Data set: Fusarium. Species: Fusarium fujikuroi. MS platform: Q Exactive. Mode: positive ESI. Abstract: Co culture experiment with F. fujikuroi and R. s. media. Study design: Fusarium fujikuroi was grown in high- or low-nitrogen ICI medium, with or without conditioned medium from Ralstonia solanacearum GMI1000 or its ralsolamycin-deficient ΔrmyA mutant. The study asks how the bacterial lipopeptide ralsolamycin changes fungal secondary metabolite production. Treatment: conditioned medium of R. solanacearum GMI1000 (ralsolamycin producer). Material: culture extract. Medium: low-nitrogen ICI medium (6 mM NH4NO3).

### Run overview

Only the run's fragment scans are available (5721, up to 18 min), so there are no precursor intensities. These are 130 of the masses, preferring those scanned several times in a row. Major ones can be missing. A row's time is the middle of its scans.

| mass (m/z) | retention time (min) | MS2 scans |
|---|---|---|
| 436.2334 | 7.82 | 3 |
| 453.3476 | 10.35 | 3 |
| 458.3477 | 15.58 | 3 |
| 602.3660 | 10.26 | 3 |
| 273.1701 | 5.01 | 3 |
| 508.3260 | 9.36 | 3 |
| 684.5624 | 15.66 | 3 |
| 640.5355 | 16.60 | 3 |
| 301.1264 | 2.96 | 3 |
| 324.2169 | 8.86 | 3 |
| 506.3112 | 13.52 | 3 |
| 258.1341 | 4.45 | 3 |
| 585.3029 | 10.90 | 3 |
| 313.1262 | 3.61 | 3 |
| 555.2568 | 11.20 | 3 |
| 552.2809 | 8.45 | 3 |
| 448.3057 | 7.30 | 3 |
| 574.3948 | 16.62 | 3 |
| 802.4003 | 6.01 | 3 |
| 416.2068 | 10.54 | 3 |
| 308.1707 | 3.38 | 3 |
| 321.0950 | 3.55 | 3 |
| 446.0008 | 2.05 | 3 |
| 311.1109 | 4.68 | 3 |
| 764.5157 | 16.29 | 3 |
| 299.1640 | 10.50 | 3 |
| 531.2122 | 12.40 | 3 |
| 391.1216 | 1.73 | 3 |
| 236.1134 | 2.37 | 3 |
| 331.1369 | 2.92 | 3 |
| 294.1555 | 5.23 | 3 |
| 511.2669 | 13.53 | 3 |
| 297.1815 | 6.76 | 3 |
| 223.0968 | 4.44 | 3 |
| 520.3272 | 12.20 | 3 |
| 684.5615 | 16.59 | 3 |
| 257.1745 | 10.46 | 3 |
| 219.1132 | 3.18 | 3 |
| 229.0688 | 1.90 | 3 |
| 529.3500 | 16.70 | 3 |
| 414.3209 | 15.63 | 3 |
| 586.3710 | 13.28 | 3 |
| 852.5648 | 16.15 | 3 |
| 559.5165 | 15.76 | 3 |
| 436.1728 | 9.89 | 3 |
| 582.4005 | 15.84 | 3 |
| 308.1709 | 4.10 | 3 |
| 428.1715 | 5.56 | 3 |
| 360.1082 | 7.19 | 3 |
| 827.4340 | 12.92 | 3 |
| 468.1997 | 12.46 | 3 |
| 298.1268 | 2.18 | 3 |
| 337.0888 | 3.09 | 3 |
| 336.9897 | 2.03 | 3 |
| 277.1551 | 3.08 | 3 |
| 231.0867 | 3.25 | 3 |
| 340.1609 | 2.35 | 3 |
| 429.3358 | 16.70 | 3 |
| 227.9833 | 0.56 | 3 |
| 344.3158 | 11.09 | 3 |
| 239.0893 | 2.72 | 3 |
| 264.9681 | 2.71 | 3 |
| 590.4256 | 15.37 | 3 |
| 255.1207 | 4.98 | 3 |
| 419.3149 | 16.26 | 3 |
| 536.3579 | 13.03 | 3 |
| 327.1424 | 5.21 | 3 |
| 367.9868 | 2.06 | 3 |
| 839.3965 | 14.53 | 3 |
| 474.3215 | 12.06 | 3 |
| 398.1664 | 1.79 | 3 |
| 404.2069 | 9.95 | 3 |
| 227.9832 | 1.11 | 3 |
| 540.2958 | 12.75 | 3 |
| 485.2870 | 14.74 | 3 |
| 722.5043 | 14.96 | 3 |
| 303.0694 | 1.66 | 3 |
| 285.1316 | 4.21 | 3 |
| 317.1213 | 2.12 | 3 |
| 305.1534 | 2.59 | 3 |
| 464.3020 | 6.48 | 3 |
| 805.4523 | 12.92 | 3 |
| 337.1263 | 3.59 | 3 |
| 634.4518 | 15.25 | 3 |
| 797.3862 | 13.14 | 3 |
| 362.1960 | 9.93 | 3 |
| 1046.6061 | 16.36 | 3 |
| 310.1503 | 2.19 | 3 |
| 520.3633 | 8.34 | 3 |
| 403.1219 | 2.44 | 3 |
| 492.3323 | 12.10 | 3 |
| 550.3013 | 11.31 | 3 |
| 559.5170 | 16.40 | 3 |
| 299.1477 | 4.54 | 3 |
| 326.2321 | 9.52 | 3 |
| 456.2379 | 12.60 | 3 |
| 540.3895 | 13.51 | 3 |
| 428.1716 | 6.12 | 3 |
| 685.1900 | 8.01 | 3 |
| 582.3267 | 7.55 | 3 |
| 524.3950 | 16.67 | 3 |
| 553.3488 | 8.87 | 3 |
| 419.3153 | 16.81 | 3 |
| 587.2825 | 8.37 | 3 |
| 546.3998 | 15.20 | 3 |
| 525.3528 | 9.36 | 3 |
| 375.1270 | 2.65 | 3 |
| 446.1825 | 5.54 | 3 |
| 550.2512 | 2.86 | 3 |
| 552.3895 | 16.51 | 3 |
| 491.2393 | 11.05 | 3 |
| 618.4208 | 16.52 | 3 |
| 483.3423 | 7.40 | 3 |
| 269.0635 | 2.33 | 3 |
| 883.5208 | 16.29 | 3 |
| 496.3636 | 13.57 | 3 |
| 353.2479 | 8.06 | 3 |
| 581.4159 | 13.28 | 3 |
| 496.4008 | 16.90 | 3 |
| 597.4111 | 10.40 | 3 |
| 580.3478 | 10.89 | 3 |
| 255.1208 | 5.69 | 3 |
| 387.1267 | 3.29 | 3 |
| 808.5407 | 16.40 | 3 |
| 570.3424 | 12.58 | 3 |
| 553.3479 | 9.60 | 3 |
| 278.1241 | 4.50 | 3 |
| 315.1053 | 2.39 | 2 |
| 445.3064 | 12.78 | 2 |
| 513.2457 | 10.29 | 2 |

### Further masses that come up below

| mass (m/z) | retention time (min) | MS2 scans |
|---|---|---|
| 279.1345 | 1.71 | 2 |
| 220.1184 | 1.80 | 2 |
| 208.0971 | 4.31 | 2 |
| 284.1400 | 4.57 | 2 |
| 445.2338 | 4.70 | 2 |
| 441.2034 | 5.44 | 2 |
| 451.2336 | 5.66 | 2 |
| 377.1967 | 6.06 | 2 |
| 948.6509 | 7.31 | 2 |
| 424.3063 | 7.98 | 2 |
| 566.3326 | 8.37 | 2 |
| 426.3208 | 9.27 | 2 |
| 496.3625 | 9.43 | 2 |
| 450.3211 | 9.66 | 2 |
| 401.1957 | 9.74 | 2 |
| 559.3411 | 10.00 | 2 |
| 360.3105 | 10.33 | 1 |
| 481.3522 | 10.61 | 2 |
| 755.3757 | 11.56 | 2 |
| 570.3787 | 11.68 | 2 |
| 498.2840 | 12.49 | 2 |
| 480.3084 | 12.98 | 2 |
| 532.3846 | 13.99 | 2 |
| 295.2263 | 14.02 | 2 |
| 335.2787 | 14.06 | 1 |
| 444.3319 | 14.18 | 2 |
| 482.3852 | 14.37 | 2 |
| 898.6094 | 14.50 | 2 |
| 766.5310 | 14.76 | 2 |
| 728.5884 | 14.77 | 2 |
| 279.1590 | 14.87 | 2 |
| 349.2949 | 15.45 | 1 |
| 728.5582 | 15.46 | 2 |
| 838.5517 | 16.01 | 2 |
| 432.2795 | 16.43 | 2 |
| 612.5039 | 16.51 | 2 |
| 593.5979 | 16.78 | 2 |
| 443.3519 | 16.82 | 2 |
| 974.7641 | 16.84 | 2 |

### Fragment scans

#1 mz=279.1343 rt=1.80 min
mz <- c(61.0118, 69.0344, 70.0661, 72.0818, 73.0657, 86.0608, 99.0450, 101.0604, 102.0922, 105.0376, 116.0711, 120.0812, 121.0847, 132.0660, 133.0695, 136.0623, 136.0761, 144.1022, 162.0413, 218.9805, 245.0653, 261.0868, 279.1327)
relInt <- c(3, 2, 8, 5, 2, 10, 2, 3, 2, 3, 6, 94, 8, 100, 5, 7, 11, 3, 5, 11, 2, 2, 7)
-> [M+H]+ of C14H18N2O4; a weak lead is NC(Cc1ccccc1)C(=O)N1CC(O)CC1C(=O)O or something close to it. Likely class: Carboxylic acids and derivatives.
Fragment ions: 70.0661 = C4H8N+; 72.0818 = C4H10N+; 86.0608 = C4H8NO+ (C10H11NO3 lost); 116.0711 = C5H10NO2+ (C9H9NO2 lost); 120.0812 = C8H10N+ (C6H9NO4 lost); 132.0660 = C5H10NO3+ (C9H9NO lost); 136.0761 = C8H10NO+ (C6H9NO3 lost); 279.1327 = C14H19N2O4+ (precursor)

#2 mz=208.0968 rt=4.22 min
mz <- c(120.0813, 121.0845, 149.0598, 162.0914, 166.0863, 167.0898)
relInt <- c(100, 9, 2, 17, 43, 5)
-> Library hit: N-acetylphenylalanine; C11H13NO3; [M+H]+; C(c1ccccc1)C(NC(C)=O)C(=O)O. Regioisomers cannot be ruled out by MS2.
Fragment ions: 120.0813 = C8H10N+ phenylalanine immonium; 149.0598 = C9H9O2+ from *C(Cc1ccccc1)C(=O)O; 162.0914 = C10H12NO+ (CH2O2 lost); 166.0863 = C9H12NO2+ (C2H2O lost)

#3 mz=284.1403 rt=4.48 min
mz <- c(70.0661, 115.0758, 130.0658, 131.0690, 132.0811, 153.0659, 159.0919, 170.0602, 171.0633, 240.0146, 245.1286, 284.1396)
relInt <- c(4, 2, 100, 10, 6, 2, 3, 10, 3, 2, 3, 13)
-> Level 2: cyclo(L-Trp-L-Pro) | C16H17N3O2 | [M+H]+ | O=C1NC(Cc2c[nH]c3ccccc23)C(=O)N2CCCC12. Class: Carboxylic acids and derivatives.
Fragment ions: 130.0658 = C9H8N+ indolylmethyl (quinolinium); 132.0811 = C9H10N+ from *Cc1c[nH]c2ccccc12; 153.0659 = C7H9N2O2+ from *C1NC(=O)C2CCCN2C1=O; 159.0919 = C10H11N2+ tryptophan immonium; 170.0602 = C11H8NO+ (C5H10N2O lost); 284.1396 = C16H18N3O2+ (precursor)

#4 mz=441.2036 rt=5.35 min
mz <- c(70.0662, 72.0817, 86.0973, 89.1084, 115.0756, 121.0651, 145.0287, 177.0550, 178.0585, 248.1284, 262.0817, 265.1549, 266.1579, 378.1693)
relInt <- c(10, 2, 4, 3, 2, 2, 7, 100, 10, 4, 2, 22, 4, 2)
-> [M+H]+ of C24H28N2O6. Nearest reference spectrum Diferuloyl putrescine, COc1cc(C=CC(=O)NCCCCNC(=O)C=Cc2ccc(O)c(OC)c2)ccc1O; the fit is partial, so an isomer is as likely.
Fragment ions: 145.0287 = C9H5O2+; 177.0550 = C10H9O3+; 248.1284 = C14H18NO3+ (C10H11NO3 lost); 265.1549 = C14H21N2O3+ (C10H8O3 lost)

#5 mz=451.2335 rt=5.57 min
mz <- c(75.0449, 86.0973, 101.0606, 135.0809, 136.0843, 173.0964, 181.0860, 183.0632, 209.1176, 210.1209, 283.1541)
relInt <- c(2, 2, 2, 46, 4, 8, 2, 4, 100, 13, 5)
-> [M+H]+ of C24H34O8, probably CC(C)(c1ccc(OCC(O)CO)cc1)c1ccc(OCC(O)COCC(O)CO)cc1. Likely class: Benzene and substituted derivatives.
Fragment ions: 135.0809 = C9H11O+; 173.0964 = C12H13O+; 209.1176 = C12H17O3+ from *C(C)(C)c1ccc(OCC(O)CO)cc1; 283.1541 = C15H23O5+ from *C(C)(C)c1ccc(OCC(O)COCC(O)CO)cc1
Structure candidates for C24H34O8 [M+H]+, most likely first: 79% CC(C)(c1ccc(OCC(O)CO)cc1)c1ccc(OCC(O)COCC(O)CO)cc1; 21% something else

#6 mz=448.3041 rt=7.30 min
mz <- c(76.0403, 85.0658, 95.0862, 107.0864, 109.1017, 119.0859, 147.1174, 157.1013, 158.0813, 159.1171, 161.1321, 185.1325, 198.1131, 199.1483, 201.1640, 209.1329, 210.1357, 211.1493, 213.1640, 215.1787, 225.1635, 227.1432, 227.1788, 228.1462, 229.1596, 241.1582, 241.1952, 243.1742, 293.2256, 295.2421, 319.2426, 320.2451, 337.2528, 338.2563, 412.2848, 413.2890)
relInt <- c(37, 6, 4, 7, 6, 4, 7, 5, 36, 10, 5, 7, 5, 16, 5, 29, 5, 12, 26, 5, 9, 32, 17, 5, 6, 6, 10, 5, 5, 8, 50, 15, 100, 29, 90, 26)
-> Neutral formula C26H43NO6 ([M+H-H2O]+); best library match glycocholic acid, SMILES CC(CCC(=O)NCC(=O)O)C1CCC2C3C(O)CC4CC(O)CCC4(C)C3CC(O)C12C. Isomers are not excluded.
Fragment ions: 119.0859 = C9H11+; 147.1174 = C11H15+; 157.1013 = C12H13+; 158.0813 = C7H12NO3+ from *C(C)CCC(=O)NCC(=O)O; 159.1171 = C12H15+; 161.1321 = C12H17+; 185.1325 = C14H17+; 199.1483 = C15H19+; 201.1640 = C15H21+; 209.1329 = C16H17+; 211.1493 = C16H19+; 213.1640 = C16H21+; 225.1635 = C17H21+; 227.1432 = C16H19O+; 229.1596 = C16H21O+; 241.1582 = C17H21O+; 241.1952 = C18H25+; 243.1742 = C17H23O+; 295.2421 = C22H31+ (C4H11NO5 lost); 319.2426 = C24H31+; 337.2528 = C24H33O+; 412.2848 = C26H38NO3+ (2 H2O lost)

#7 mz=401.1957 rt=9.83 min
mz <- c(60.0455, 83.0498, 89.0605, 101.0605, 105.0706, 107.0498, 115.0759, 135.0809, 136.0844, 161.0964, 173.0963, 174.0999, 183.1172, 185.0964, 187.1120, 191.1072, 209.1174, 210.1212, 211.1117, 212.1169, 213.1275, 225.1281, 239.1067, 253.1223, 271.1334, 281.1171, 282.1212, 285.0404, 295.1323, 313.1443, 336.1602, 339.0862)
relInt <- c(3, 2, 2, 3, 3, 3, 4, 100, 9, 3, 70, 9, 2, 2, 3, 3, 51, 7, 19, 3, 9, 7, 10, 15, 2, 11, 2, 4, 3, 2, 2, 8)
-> [M+H]+ of C23H28O6; a weak lead is CC(=O)OCC(O)COc1ccc(C(C)(C)c2ccc(OCC3CO3)cc2)cc1 or something close to it. Likely class: Benzene and substituted derivatives.
Fragment ions: 135.0809 = C9H11O+; 173.0963 = C12H13O+; 209.1174 = C12H17O3+ (C11H12O3 lost); 211.1117 = C15H15O+ (C8H14O5 lost); 213.1275 = C15H17O+ (C8H12O5 lost); 225.1281 = C16H17O+ (C7H12O5 lost); 239.1067 = C16H15O2+ (C7H14O4 lost); 253.1223 = C17H17O2+ (C6H12O4 lost); 281.1171 = C18H17O3+ (C5H12O3 lost)

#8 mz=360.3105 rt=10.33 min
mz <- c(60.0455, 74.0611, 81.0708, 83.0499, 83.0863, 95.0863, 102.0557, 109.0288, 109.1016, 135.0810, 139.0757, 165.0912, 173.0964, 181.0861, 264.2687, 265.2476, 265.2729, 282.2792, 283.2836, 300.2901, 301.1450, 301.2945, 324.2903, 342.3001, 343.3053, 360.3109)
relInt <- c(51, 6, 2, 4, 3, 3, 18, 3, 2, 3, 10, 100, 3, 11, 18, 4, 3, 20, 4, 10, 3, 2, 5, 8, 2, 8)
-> Likely the lipid Cer 20:0;O3 (C20H41NO4, [M+H]+).
Fragment ions: 60.0455 = C2H6NO+; 74.0611 = C3H8NO+; 102.0557 = C4H8NO2+; 139.0757 = C8H11O2+; 165.0912 = C10H13O2+; 264.2687 = C18H34N+; 282.2792 = C18H36NO+ (C2H6O3 lost); 300.2901 = C18H38NO2+ (C2H4O2 lost); 324.2903 = C20H38NO2+ (2 H2O lost); 342.3001 = C20H40NO3+ (H2O lost); 360.3109 = C20H42NO4+ (precursor)

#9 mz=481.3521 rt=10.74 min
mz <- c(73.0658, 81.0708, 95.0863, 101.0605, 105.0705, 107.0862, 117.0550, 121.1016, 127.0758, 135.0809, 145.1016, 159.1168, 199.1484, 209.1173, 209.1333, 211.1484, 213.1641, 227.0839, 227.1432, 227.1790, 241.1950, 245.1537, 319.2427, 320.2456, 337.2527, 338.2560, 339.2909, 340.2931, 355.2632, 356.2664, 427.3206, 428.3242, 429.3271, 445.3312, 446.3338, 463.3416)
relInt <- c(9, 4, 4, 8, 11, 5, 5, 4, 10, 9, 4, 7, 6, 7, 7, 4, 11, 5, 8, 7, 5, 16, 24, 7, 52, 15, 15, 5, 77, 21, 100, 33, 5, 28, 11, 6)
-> Level 3: C28H48O6 | [M+H]+ | CCC(O)COC(=O)CCC(C)C1CCC2C3C(O)CC4CC(O)CCC4(C)C3CC(O)C12C or isomer.
Fragment ions: 95.0863 = C7H11+; 101.0605 = C5H9O2+; 105.0705 = C8H9+; 107.0862 = C8H11+; 121.1016 = C9H13+; 127.0758 = C7H11O2+; 145.1016 = C11H13+; 159.1168 = C12H15+; 199.1484 = C15H19+; 209.1333 = C16H17+; 211.1484 = C16H19+; 213.1641 = C16H21+; 227.1432 = C16H19O+; 227.1790 = C17H23+; 241.1950 = C18H25+; 245.1537 = C16H21O2+; 427.3206 = C28H43O3+ (3 H2O lost); 445.3312 = C28H45O4+ (2 H2O lost); 463.3416 = C28H47O5+ (H2O lost)

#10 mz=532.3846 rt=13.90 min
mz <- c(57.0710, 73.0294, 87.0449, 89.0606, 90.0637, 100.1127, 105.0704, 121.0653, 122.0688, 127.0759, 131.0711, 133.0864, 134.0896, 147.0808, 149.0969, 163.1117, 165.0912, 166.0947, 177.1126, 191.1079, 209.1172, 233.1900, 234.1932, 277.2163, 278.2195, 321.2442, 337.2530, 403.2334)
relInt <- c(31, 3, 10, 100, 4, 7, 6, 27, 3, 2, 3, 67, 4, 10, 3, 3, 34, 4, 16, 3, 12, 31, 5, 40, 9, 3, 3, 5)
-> [M+NH4]+ of C28H50O8, probably CC(C)(C)CC(C)(C)c1ccc(OCCOCCOCCOCCOCCOCCOCCO)cc1.
Fragment ions: 57.0710 = C4H9+ from *C(C)(C)C; 87.0449 = C4H7O2+; 105.0704 = C8H9+; 121.0653 = C8H9O+; 147.0808 = C10H11O+; 165.0912 = C10H13O2+; 209.1172 = C12H17O3+; 233.1900 = C16H25O+ from *CCOc1ccc(C(C)(C)CC(C)(C)C)cc1; 277.2163 = C18H29O2+ from *CCOCCOc1ccc(C(C)(C)CC(C)(C)C)cc1; 403.2334 = C20H35O8+ from *c1ccc(OCCOCCOCCOCCOCCOCCOCCO)cc1
Structure candidates for C28H50O8 [M+NH4]+, most likely first: 77% CC(C)(C)CC(C)(C)c1ccc(OCCOCCOCCOCCOCCOCCOCCO)cc1; 23% something else

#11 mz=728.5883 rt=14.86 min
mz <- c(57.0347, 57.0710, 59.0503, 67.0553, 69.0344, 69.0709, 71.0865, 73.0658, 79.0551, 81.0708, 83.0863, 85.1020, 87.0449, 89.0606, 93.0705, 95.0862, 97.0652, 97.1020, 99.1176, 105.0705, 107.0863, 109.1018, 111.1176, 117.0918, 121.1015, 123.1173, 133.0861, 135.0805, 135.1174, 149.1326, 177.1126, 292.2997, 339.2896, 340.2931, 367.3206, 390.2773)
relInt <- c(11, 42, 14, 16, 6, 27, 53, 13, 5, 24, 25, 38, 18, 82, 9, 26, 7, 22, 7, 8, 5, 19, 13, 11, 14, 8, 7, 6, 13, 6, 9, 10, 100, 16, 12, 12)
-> [M+NH4]+ of C38H78O11; a weak lead is CCCCCCCCCCCCCCCCCCOCCOCCOCCOCCOCCOCCOCCOCCOCCOCCO or something close to it.
Fragment ions: 57.0710 = C4H9+; 59.0503 = C3H7O+; 67.0553 = C5H7+; 69.0344 = C4H5O+; 69.0709 = C5H9+; 71.0865 = C5H11+; 73.0658 = C4H9O+; 79.0551 = C6H7+; 81.0708 = C6H9+; 83.0863 = C6H11+; 85.1020 = C6H13+; 87.0449 = C4H7O2+; 93.0705 = C7H9+; 95.0862 = C7H11+; 97.0652 = C6H9O+; 97.1020 = C7H13+; 99.1176 = C7H15+; 105.0705 = C8H9+; 107.0863 = C8H11+; 109.1018 = C8H13+; 111.1176 = C8H15+; 117.0918 = C6H13O2+; 121.1015 = C9H13+; 123.1173 = C9H15+; 135.0805 = C9H11O+; 135.1174 = C10H15+; 149.1326 = C11H17+; 292.2997 = C20H38N+; 339.2896 = C21H39O3+; 367.3206 = C23H43O3+; 390.2773 = C24H38O4+•
Structure candidates for C38H78O11 [M+NH4]+, most likely first: 17% CCCCCCCCCCCCCCCCCCOCCOCCOCCOCCOCCOCCOCCOCCOCCOCCO; 83% something else

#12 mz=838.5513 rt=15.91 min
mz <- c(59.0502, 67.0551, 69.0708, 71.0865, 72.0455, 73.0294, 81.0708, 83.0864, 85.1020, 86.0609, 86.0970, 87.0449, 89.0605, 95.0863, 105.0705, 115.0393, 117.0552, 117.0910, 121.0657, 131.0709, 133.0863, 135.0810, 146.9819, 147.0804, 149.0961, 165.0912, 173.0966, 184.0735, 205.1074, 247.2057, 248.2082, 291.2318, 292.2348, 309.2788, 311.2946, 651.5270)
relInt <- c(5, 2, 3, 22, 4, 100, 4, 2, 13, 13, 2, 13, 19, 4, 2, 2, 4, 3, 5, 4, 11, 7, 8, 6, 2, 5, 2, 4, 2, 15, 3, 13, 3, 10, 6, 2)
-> [M+NH4]+ of C42H76O15; a weak lead is CCCCCCCCCc1ccc(OCCOCCOCCOCCOCCOCCOCCOCCOCCOCCOCCOCCOCCC(=O)O)cc1 or something close to it.
Fragment ions: 59.0502 = C3H7O+; 71.0865 = C5H11+; 73.0294 = C3H5O2+; 81.0708 = C6H9+; 85.1020 = C6H13+; 87.0449 = C4H7O2+; 89.0605 = C4H9O2+; 117.0552 = C5H9O3+; 121.0657 = C8H9O+; 133.0863 = C6H13O3+; 135.0810 = C9H11O+; 147.0804 = C10H11O+; 165.0912 = C10H13O2+; 247.2057 = C17H27O+; 291.2318 = C19H31O2+; 309.2788 = C20H37O2+; 311.2946 = C20H39O2+
Structure candidates for C42H76O15 [M+NH4]+, most likely first: 35% CCCCCCCCCc1ccc(OCCOCCOCCOCCOCCOCCOCCOCCOCCOCCOCCOCCOCCC(=O)O)cc1; 5% CCCCCCCCCc1ccc(OCCOCCOCCOCCOCCOCCOCCOCCOCCOCCOCCOCCOCC(=O)OC)cc1; 60% something else

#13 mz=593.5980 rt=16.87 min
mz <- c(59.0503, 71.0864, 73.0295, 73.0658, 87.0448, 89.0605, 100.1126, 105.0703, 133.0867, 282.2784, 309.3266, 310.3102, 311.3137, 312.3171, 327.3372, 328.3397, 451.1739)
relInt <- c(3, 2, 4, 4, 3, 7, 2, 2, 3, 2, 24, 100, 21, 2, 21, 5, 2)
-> [M+H]+ of C38H76N2O2; probably CCCCCCCCCCCCCCCCCC(=O)NCCNC(=O)CCCCCCCCCCCCCCCCC or a near isomer. Likely class: Fatty Acyls.
Fragment ions: 73.0295 = C3H5O2+; 309.3266 = C20H41N2+; 310.3102 = C20H40NO+; 327.3372 = C20H43N2O+

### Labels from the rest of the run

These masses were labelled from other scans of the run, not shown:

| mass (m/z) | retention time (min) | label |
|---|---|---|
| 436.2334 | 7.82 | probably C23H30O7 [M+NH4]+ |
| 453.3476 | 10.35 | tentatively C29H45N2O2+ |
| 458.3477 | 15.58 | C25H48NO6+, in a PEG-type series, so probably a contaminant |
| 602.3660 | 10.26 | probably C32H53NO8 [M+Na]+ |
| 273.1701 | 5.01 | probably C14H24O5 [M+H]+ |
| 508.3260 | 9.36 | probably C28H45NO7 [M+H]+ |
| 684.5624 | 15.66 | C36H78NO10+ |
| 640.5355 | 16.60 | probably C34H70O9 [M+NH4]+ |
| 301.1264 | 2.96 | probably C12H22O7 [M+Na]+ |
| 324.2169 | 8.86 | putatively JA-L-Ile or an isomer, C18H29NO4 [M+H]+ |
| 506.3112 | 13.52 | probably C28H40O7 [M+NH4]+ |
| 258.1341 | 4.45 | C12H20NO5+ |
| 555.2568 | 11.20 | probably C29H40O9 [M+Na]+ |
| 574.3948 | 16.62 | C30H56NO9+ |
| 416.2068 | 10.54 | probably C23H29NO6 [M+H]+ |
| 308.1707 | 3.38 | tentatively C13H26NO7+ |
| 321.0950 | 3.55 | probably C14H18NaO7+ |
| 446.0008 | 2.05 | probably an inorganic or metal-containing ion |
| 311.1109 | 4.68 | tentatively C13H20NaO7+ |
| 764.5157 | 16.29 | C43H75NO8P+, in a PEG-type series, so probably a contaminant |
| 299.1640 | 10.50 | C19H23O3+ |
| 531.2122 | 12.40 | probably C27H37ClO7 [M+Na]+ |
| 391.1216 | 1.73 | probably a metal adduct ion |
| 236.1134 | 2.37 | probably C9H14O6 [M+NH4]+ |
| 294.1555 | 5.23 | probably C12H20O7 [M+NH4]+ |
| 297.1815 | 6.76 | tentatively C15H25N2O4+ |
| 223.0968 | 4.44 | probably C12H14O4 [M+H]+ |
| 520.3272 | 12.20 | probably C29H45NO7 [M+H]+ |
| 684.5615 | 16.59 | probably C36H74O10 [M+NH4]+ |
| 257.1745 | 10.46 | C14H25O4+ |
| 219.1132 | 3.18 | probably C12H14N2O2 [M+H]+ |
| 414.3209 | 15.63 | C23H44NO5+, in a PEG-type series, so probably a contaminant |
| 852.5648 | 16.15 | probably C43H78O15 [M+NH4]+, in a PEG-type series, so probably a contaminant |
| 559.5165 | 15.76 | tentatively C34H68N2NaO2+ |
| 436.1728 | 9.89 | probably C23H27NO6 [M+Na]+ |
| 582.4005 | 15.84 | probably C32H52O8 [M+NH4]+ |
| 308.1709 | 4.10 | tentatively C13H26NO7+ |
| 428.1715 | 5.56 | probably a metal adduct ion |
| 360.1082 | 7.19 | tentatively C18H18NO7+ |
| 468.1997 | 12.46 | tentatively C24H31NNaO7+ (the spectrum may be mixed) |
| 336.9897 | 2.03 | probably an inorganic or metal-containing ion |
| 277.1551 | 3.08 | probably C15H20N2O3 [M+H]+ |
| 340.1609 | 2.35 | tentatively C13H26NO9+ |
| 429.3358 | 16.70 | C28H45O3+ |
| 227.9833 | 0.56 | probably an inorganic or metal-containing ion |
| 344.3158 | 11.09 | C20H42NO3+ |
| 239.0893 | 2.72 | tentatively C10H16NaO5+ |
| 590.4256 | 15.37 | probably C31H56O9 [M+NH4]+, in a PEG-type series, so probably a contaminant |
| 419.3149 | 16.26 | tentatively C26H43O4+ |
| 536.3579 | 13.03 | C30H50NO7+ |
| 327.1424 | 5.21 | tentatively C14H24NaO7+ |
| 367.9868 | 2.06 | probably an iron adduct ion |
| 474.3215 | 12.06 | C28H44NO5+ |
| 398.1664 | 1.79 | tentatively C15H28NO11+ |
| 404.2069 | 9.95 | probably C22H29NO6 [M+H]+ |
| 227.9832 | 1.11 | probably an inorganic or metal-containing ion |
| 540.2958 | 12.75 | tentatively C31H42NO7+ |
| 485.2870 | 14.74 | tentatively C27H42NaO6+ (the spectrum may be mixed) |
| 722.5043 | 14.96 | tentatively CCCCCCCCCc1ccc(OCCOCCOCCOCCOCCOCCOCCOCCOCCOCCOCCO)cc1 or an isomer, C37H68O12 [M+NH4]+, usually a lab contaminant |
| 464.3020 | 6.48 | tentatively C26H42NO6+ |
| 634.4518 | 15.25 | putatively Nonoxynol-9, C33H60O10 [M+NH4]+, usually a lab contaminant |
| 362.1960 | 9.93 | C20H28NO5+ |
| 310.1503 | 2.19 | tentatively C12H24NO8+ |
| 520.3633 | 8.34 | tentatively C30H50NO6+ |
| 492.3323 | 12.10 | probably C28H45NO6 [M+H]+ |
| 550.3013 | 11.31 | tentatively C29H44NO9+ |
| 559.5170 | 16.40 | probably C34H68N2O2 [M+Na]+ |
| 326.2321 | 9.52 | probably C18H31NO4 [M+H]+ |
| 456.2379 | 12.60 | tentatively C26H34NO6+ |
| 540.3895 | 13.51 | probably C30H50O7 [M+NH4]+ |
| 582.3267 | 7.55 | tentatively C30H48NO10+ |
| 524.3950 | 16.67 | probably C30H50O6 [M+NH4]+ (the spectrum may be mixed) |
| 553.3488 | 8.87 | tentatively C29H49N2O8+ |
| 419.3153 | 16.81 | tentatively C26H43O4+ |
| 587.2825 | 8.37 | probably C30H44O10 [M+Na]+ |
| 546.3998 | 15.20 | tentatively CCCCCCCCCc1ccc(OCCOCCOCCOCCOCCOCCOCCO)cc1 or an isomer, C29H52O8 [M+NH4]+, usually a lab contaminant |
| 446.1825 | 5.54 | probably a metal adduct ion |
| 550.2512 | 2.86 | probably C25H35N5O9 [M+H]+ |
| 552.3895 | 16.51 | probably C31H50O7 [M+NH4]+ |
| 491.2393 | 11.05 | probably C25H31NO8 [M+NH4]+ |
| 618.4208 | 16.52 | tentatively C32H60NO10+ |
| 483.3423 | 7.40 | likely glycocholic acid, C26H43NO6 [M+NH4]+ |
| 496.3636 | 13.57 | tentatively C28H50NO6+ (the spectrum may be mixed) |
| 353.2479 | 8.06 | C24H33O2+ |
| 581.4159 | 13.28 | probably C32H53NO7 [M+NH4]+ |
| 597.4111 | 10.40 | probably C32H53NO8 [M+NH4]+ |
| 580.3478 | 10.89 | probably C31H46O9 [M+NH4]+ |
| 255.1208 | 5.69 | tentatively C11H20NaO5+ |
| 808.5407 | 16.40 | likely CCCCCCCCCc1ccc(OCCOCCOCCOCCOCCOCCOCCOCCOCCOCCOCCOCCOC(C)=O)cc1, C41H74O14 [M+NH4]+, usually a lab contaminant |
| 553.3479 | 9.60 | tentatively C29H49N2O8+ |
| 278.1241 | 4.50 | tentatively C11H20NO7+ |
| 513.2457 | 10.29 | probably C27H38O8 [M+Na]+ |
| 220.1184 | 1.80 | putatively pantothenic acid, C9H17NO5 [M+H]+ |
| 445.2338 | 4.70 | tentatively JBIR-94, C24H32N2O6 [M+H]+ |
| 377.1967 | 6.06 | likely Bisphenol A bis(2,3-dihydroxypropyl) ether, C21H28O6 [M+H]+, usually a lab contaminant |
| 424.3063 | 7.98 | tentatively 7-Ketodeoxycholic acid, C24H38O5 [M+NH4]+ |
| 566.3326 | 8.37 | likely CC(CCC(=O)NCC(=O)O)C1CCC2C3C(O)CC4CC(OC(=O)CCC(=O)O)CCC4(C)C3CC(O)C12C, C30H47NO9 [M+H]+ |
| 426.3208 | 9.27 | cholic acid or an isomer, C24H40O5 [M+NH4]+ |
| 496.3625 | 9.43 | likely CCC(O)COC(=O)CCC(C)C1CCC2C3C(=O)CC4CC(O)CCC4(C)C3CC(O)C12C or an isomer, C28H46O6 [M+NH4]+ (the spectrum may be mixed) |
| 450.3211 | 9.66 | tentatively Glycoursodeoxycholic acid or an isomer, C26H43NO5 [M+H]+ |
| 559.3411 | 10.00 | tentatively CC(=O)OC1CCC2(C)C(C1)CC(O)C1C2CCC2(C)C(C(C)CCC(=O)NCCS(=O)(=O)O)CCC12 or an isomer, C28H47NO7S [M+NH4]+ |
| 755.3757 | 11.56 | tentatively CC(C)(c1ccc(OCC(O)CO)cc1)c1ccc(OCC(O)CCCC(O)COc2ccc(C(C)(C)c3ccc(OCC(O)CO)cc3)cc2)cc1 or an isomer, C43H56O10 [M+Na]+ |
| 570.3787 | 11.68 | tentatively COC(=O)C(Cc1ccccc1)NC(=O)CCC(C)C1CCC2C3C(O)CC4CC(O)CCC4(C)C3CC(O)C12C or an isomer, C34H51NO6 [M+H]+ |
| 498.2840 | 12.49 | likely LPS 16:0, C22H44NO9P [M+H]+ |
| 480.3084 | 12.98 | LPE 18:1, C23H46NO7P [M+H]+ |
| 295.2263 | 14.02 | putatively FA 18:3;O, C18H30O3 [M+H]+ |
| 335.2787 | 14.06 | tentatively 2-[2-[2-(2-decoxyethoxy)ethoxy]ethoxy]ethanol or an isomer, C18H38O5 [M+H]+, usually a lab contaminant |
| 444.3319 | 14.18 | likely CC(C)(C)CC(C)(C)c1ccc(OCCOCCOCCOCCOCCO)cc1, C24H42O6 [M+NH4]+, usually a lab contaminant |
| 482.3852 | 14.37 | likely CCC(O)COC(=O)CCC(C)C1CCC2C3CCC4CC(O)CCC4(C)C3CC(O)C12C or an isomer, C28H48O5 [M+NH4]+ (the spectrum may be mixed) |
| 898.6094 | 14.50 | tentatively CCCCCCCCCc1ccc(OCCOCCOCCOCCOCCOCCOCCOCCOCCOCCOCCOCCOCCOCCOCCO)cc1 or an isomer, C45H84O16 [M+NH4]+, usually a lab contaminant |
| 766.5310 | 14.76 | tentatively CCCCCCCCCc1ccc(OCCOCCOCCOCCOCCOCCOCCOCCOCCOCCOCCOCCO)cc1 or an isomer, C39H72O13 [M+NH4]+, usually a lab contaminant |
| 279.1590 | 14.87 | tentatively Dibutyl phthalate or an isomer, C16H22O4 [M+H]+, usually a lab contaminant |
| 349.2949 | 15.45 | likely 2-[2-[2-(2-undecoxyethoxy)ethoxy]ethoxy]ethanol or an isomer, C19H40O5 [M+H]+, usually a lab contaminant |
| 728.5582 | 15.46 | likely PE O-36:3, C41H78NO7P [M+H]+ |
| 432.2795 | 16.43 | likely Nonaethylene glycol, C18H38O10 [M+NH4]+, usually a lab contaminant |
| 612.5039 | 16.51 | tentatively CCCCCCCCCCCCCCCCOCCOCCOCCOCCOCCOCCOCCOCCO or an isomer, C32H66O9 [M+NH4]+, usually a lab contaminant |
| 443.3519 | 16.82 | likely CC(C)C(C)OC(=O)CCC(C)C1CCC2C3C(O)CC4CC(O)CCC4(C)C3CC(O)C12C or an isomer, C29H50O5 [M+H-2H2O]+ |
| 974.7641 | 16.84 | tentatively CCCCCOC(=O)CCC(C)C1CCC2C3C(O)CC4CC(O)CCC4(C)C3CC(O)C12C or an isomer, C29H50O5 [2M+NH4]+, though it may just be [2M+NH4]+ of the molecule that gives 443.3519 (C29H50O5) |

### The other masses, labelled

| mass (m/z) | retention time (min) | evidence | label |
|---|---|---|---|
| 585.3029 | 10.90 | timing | probably [M+Na]+ of the molecule that gives 580.3478 (C31H46O9) |
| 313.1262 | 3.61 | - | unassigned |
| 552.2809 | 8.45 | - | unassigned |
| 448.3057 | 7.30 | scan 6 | putatively glycocholic acid, C26H43NO6 [M+H-H2O]+ |
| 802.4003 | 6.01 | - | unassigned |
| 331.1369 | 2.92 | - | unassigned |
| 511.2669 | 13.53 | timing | probably [M+Na]+ of the molecule that gives 506.3112 (C28H40O7) |
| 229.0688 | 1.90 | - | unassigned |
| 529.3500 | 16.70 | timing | probably [M+Na]+ of the molecule that gives 524.3950 (C30H50O6) |
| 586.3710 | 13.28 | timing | probably [M+Na]+ of the molecule that gives 581.4159 (C32H53NO7) |
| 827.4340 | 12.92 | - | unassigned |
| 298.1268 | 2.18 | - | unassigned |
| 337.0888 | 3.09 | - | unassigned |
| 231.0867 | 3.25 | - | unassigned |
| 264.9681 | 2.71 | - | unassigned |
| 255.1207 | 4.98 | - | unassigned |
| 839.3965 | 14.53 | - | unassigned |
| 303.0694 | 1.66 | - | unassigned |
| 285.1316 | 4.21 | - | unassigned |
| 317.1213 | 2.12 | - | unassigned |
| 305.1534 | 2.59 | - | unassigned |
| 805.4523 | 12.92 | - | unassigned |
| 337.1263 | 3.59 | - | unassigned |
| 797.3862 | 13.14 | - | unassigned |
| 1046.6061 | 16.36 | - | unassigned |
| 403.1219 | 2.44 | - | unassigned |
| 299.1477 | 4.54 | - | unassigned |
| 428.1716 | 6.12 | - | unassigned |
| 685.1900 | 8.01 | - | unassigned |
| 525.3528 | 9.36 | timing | probably [M+NH4]+ of the molecule that gives 508.3260 (C28H45NO7) |
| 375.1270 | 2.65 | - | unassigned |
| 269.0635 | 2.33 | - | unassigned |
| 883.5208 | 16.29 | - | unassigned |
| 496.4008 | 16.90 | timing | probably [M+NH4]+ of the molecule that gives 443.3519 (C29H50O5) |
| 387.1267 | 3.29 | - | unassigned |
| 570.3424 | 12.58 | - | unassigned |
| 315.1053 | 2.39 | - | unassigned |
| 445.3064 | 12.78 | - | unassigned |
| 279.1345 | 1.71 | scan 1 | tentatively NC(Cc1ccccc1)C(=O)N1CC(O)CC1C(=O)O or an isomer, C14H18N2O4 [M+H]+ |
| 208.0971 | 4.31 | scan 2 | putatively N-acetylphenylalanine, C11H13NO3 [M+H]+ |
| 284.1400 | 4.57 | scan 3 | putatively cyclo(L-Trp-L-Pro), C16H17N3O2 [M+H]+ |
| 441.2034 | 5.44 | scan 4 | tentatively Diferuloyl putrescine or an isomer, C24H28N2O6 [M+H]+ |
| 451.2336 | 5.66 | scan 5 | likely CC(C)(c1ccc(OCC(O)CO)cc1)c1ccc(OCC(O)COCC(O)CO)cc1, C24H34O8 [M+H]+, usually a lab contaminant |
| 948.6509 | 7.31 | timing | probably [2M+NH4]+ of the molecule that gives 448.3057 (putatively glycocholic acid) |
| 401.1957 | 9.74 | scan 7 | tentatively CC(=O)OCC(O)COc1ccc(C(C)(C)c2ccc(OCC3CO3)cc2)cc1 or an isomer, C23H28O6 [M+H]+ |
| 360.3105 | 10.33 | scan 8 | likely Cer 20:0;O3, C20H41NO4 [M+H]+ |
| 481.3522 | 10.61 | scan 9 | tentatively CCC(O)COC(=O)CCC(C)C1CCC2C3C(O)CC4CC(O)CCC4(C)C3CC(O)C12C or an isomer, C28H48O6 [M+H]+ |
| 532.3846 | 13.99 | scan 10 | likely CC(C)(C)CC(C)(C)c1ccc(OCCOCCOCCOCCOCCOCCOCCO)cc1, C28H50O8 [M+NH4]+, usually a lab contaminant |
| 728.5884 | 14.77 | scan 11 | tentatively CCCCCCCCCCCCCCCCCCOCCOCCOCCOCCOCCOCCOCCOCCOCCOCCO or an isomer, C38H78O11 [M+NH4]+, usually a lab contaminant |
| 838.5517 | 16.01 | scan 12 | tentatively CCCCCCCCCc1ccc(OCCOCCOCCOCCOCCOCCOCCOCCOCCOCCOCCOCCOCCC(=O)O)cc1 or an isomer, C42H76O15 [M+NH4]+, usually a lab contaminant |
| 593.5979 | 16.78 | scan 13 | likely CCCCCCCCCCCCCCCCCC(=O)NCCNC(=O)CCCCCCCCCCCCCCCCC or an isomer, C38H76N2O2 [M+H]+, usually a lab contaminant |

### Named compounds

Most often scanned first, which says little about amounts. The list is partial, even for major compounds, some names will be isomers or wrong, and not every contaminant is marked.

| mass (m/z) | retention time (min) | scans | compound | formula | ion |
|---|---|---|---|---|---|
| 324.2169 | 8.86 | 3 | putatively JA-L-Ile or an isomer | C18H29NO4 | [M+H]+ |
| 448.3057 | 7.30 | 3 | putatively glycocholic acid | C26H43NO6 | [M+H-H2O]+ |
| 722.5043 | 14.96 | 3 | tentatively CCCCCCCCCc1ccc(OCCOCCOCCOCCOCCOCCOCCOCCOCCOCCOCCO)cc1 or an isomer, usually a lab contaminant | C37H68O12 | [M+NH4]+ |
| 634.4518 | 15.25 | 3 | putatively Nonoxynol-9, usually a lab contaminant | C33H60O10 | [M+NH4]+ |
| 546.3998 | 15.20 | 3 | tentatively CCCCCCCCCc1ccc(OCCOCCOCCOCCOCCOCCOCCO)cc1 or an isomer, usually a lab contaminant | C29H52O8 | [M+NH4]+ |
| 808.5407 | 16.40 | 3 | likely CCCCCCCCCc1ccc(OCCOCCOCCOCCOCCOCCOCCOCCOCCOCCOCCOCCOC(C)=O)cc1, usually a lab contaminant | C41H74O14 | [M+NH4]+ |
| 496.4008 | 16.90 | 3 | likely CC(C)C(C)OC(=O)CCC(C)C1CCC2C3C(O)CC4CC(O)CCC4(C)C3CC(O)C12C or an isomer | C29H50O5 | probably [M+NH4]+ |
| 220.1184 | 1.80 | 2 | putatively pantothenic acid | C9H17NO5 | [M+H]+ |
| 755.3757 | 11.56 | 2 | tentatively CC(C)(c1ccc(OCC(O)CO)cc1)c1ccc(OCC(O)CCCC(O)COc2ccc(C(C)(C)c3ccc(OCC(O)CO)cc3)cc2)cc1 or an isomer | C43H56O10 | [M+Na]+ |
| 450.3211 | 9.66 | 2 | tentatively Glycoursodeoxycholic acid or an isomer | C26H43NO5 | [M+H]+ |
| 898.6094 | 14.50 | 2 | tentatively CCCCCCCCCc1ccc(OCCOCCOCCOCCOCCOCCOCCOCCOCCOCCOCCOCCOCCOCCOCCO)cc1 or an isomer, usually a lab contaminant | C45H84O16 | [M+NH4]+ |
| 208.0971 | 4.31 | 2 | putatively N-acetylphenylalanine | C11H13NO3 | [M+H]+ |
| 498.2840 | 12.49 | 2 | likely LPS 16:0 | C22H44NO9P | [M+H]+ |
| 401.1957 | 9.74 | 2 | tentatively CC(=O)OCC(O)COc1ccc(C(C)(C)c2ccc(OCC3CO3)cc2)cc1 or an isomer | C23H28O6 | [M+H]+ |
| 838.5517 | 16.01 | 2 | tentatively CCCCCCCCCc1ccc(OCCOCCOCCOCCOCCOCCOCCOCCOCCOCCOCCOCCOCCC(=O)O)cc1 or an isomer, usually a lab contaminant | C42H76O15 | [M+NH4]+ |
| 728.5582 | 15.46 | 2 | likely PE O-36:3 | C41H78NO7P | [M+H]+ |
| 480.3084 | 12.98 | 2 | LPE 18:1 | C23H46NO7P | [M+H]+ |
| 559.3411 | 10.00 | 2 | tentatively CC(=O)OC1CCC2(C)C(C1)CC(O)C1C2CCC2(C)C(C(C)CCC(=O)NCCS(=O)(=O)O)CCC12 or an isomer | C28H47NO7S | [M+NH4]+ |
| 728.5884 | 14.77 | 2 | tentatively CCCCCCCCCCCCCCCCCCOCCOCCOCCOCCOCCOCCOCCOCCOCCOCCO or an isomer, usually a lab contaminant | C38H78O11 | [M+NH4]+ |
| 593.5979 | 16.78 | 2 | likely CCCCCCCCCCCCCCCCCC(=O)NCCNC(=O)CCCCCCCCCCCCCCCCC or an isomer, usually a lab contaminant | C38H76N2O2 | [M+H]+ |
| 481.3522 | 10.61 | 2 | tentatively CCC(O)COC(=O)CCC(C)C1CCC2C3C(O)CC4CC(O)CCC4(C)C3CC(O)C12C or an isomer | C28H48O6 | [M+H]+ |
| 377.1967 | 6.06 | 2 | likely Bisphenol A bis(2,3-dihydroxypropyl) ether, usually a lab contaminant | C21H28O6 | [M+H]+ |
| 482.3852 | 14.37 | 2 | likely CCC(O)COC(=O)CCC(C)C1CCC2C3CCC4CC(O)CCC4(C)C3CC(O)C12C or an isomer (the spectrum may be mixed) | C28H48O5 | [M+NH4]+ |
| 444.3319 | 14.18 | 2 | likely CC(C)(C)CC(C)(C)c1ccc(OCCOCCOCCOCCOCCO)cc1, usually a lab contaminant | C24H42O6 | [M+NH4]+ |
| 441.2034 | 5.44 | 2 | tentatively Diferuloyl putrescine or an isomer | C24H28N2O6 | [M+H]+ |
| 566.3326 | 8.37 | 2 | likely CC(CCC(=O)NCC(=O)O)C1CCC2C3C(O)CC4CC(OC(=O)CCC(=O)O)CCC4(C)C3CC(O)C12C | C30H47NO9 | [M+H]+ |
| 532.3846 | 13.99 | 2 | likely CC(C)(C)CC(C)(C)c1ccc(OCCOCCOCCOCCOCCOCCOCCO)cc1, usually a lab contaminant | C28H50O8 | [M+NH4]+ |
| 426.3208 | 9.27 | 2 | cholic acid or an isomer | C24H40O5 | [M+NH4]+ |
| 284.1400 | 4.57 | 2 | putatively cyclo(L-Trp-L-Pro) | C16H17N3O2 | [M+H]+ |
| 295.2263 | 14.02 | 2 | putatively FA 18:3;O | C18H30O3 | [M+H]+ |
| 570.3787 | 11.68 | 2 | tentatively COC(=O)C(Cc1ccccc1)NC(=O)CCC(C)C1CCC2C3C(O)CC4CC(O)CCC4(C)C3CC(O)C12C or an isomer | C34H51NO6 | [M+H]+ |
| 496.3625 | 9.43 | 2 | likely CCC(O)COC(=O)CCC(C)C1CCC2C3C(=O)CC4CC(O)CCC4(C)C3CC(O)C12C or an isomer (the spectrum may be mixed) | C28H46O6 | [M+NH4]+ |
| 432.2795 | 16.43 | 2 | likely Nonaethylene glycol, usually a lab contaminant | C18H38O10 | [M+NH4]+ |
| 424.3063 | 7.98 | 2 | tentatively 7-Ketodeoxycholic acid | C24H38O5 | [M+NH4]+ |
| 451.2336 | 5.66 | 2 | likely CC(C)(c1ccc(OCC(O)CO)cc1)c1ccc(OCC(O)COCC(O)CO)cc1, usually a lab contaminant | C24H34O8 | [M+H]+ |
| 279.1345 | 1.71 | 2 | tentatively NC(Cc1ccccc1)C(=O)N1CC(O)CC1C(=O)O or an isomer | C14H18N2O4 | [M+H]+ |
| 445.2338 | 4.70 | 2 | tentatively JBIR-94 | C24H32N2O6 | [M+H]+ |
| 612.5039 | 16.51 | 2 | tentatively CCCCCCCCCCCCCCCCOCCOCCOCCOCCOCCOCCOCCOCCO or an isomer, usually a lab contaminant | C32H66O9 | [M+NH4]+ |
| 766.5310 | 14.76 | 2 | tentatively CCCCCCCCCc1ccc(OCCOCCOCCOCCOCCOCCOCCOCCOCCOCCOCCOCCO)cc1 or an isomer, usually a lab contaminant | C39H72O13 | [M+NH4]+ |
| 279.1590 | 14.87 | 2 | tentatively Dibutyl phthalate or an isomer, usually a lab contaminant | C16H22O4 | [M+H]+ |
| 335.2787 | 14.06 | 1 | tentatively 2-[2-[2-(2-decoxyethoxy)ethoxy]ethoxy]ethanol or an isomer, usually a lab contaminant | C18H38O5 | [M+H]+ |
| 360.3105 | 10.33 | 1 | likely Cer 20:0;O3 | C20H41NO4 | [M+H]+ |
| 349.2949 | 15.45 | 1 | likely 2-[2-[2-(2-undecoxyethoxy)ethoxy]ethoxy]ethanol or an isomer, usually a lab contaminant | C19H40O5 | [M+H]+ |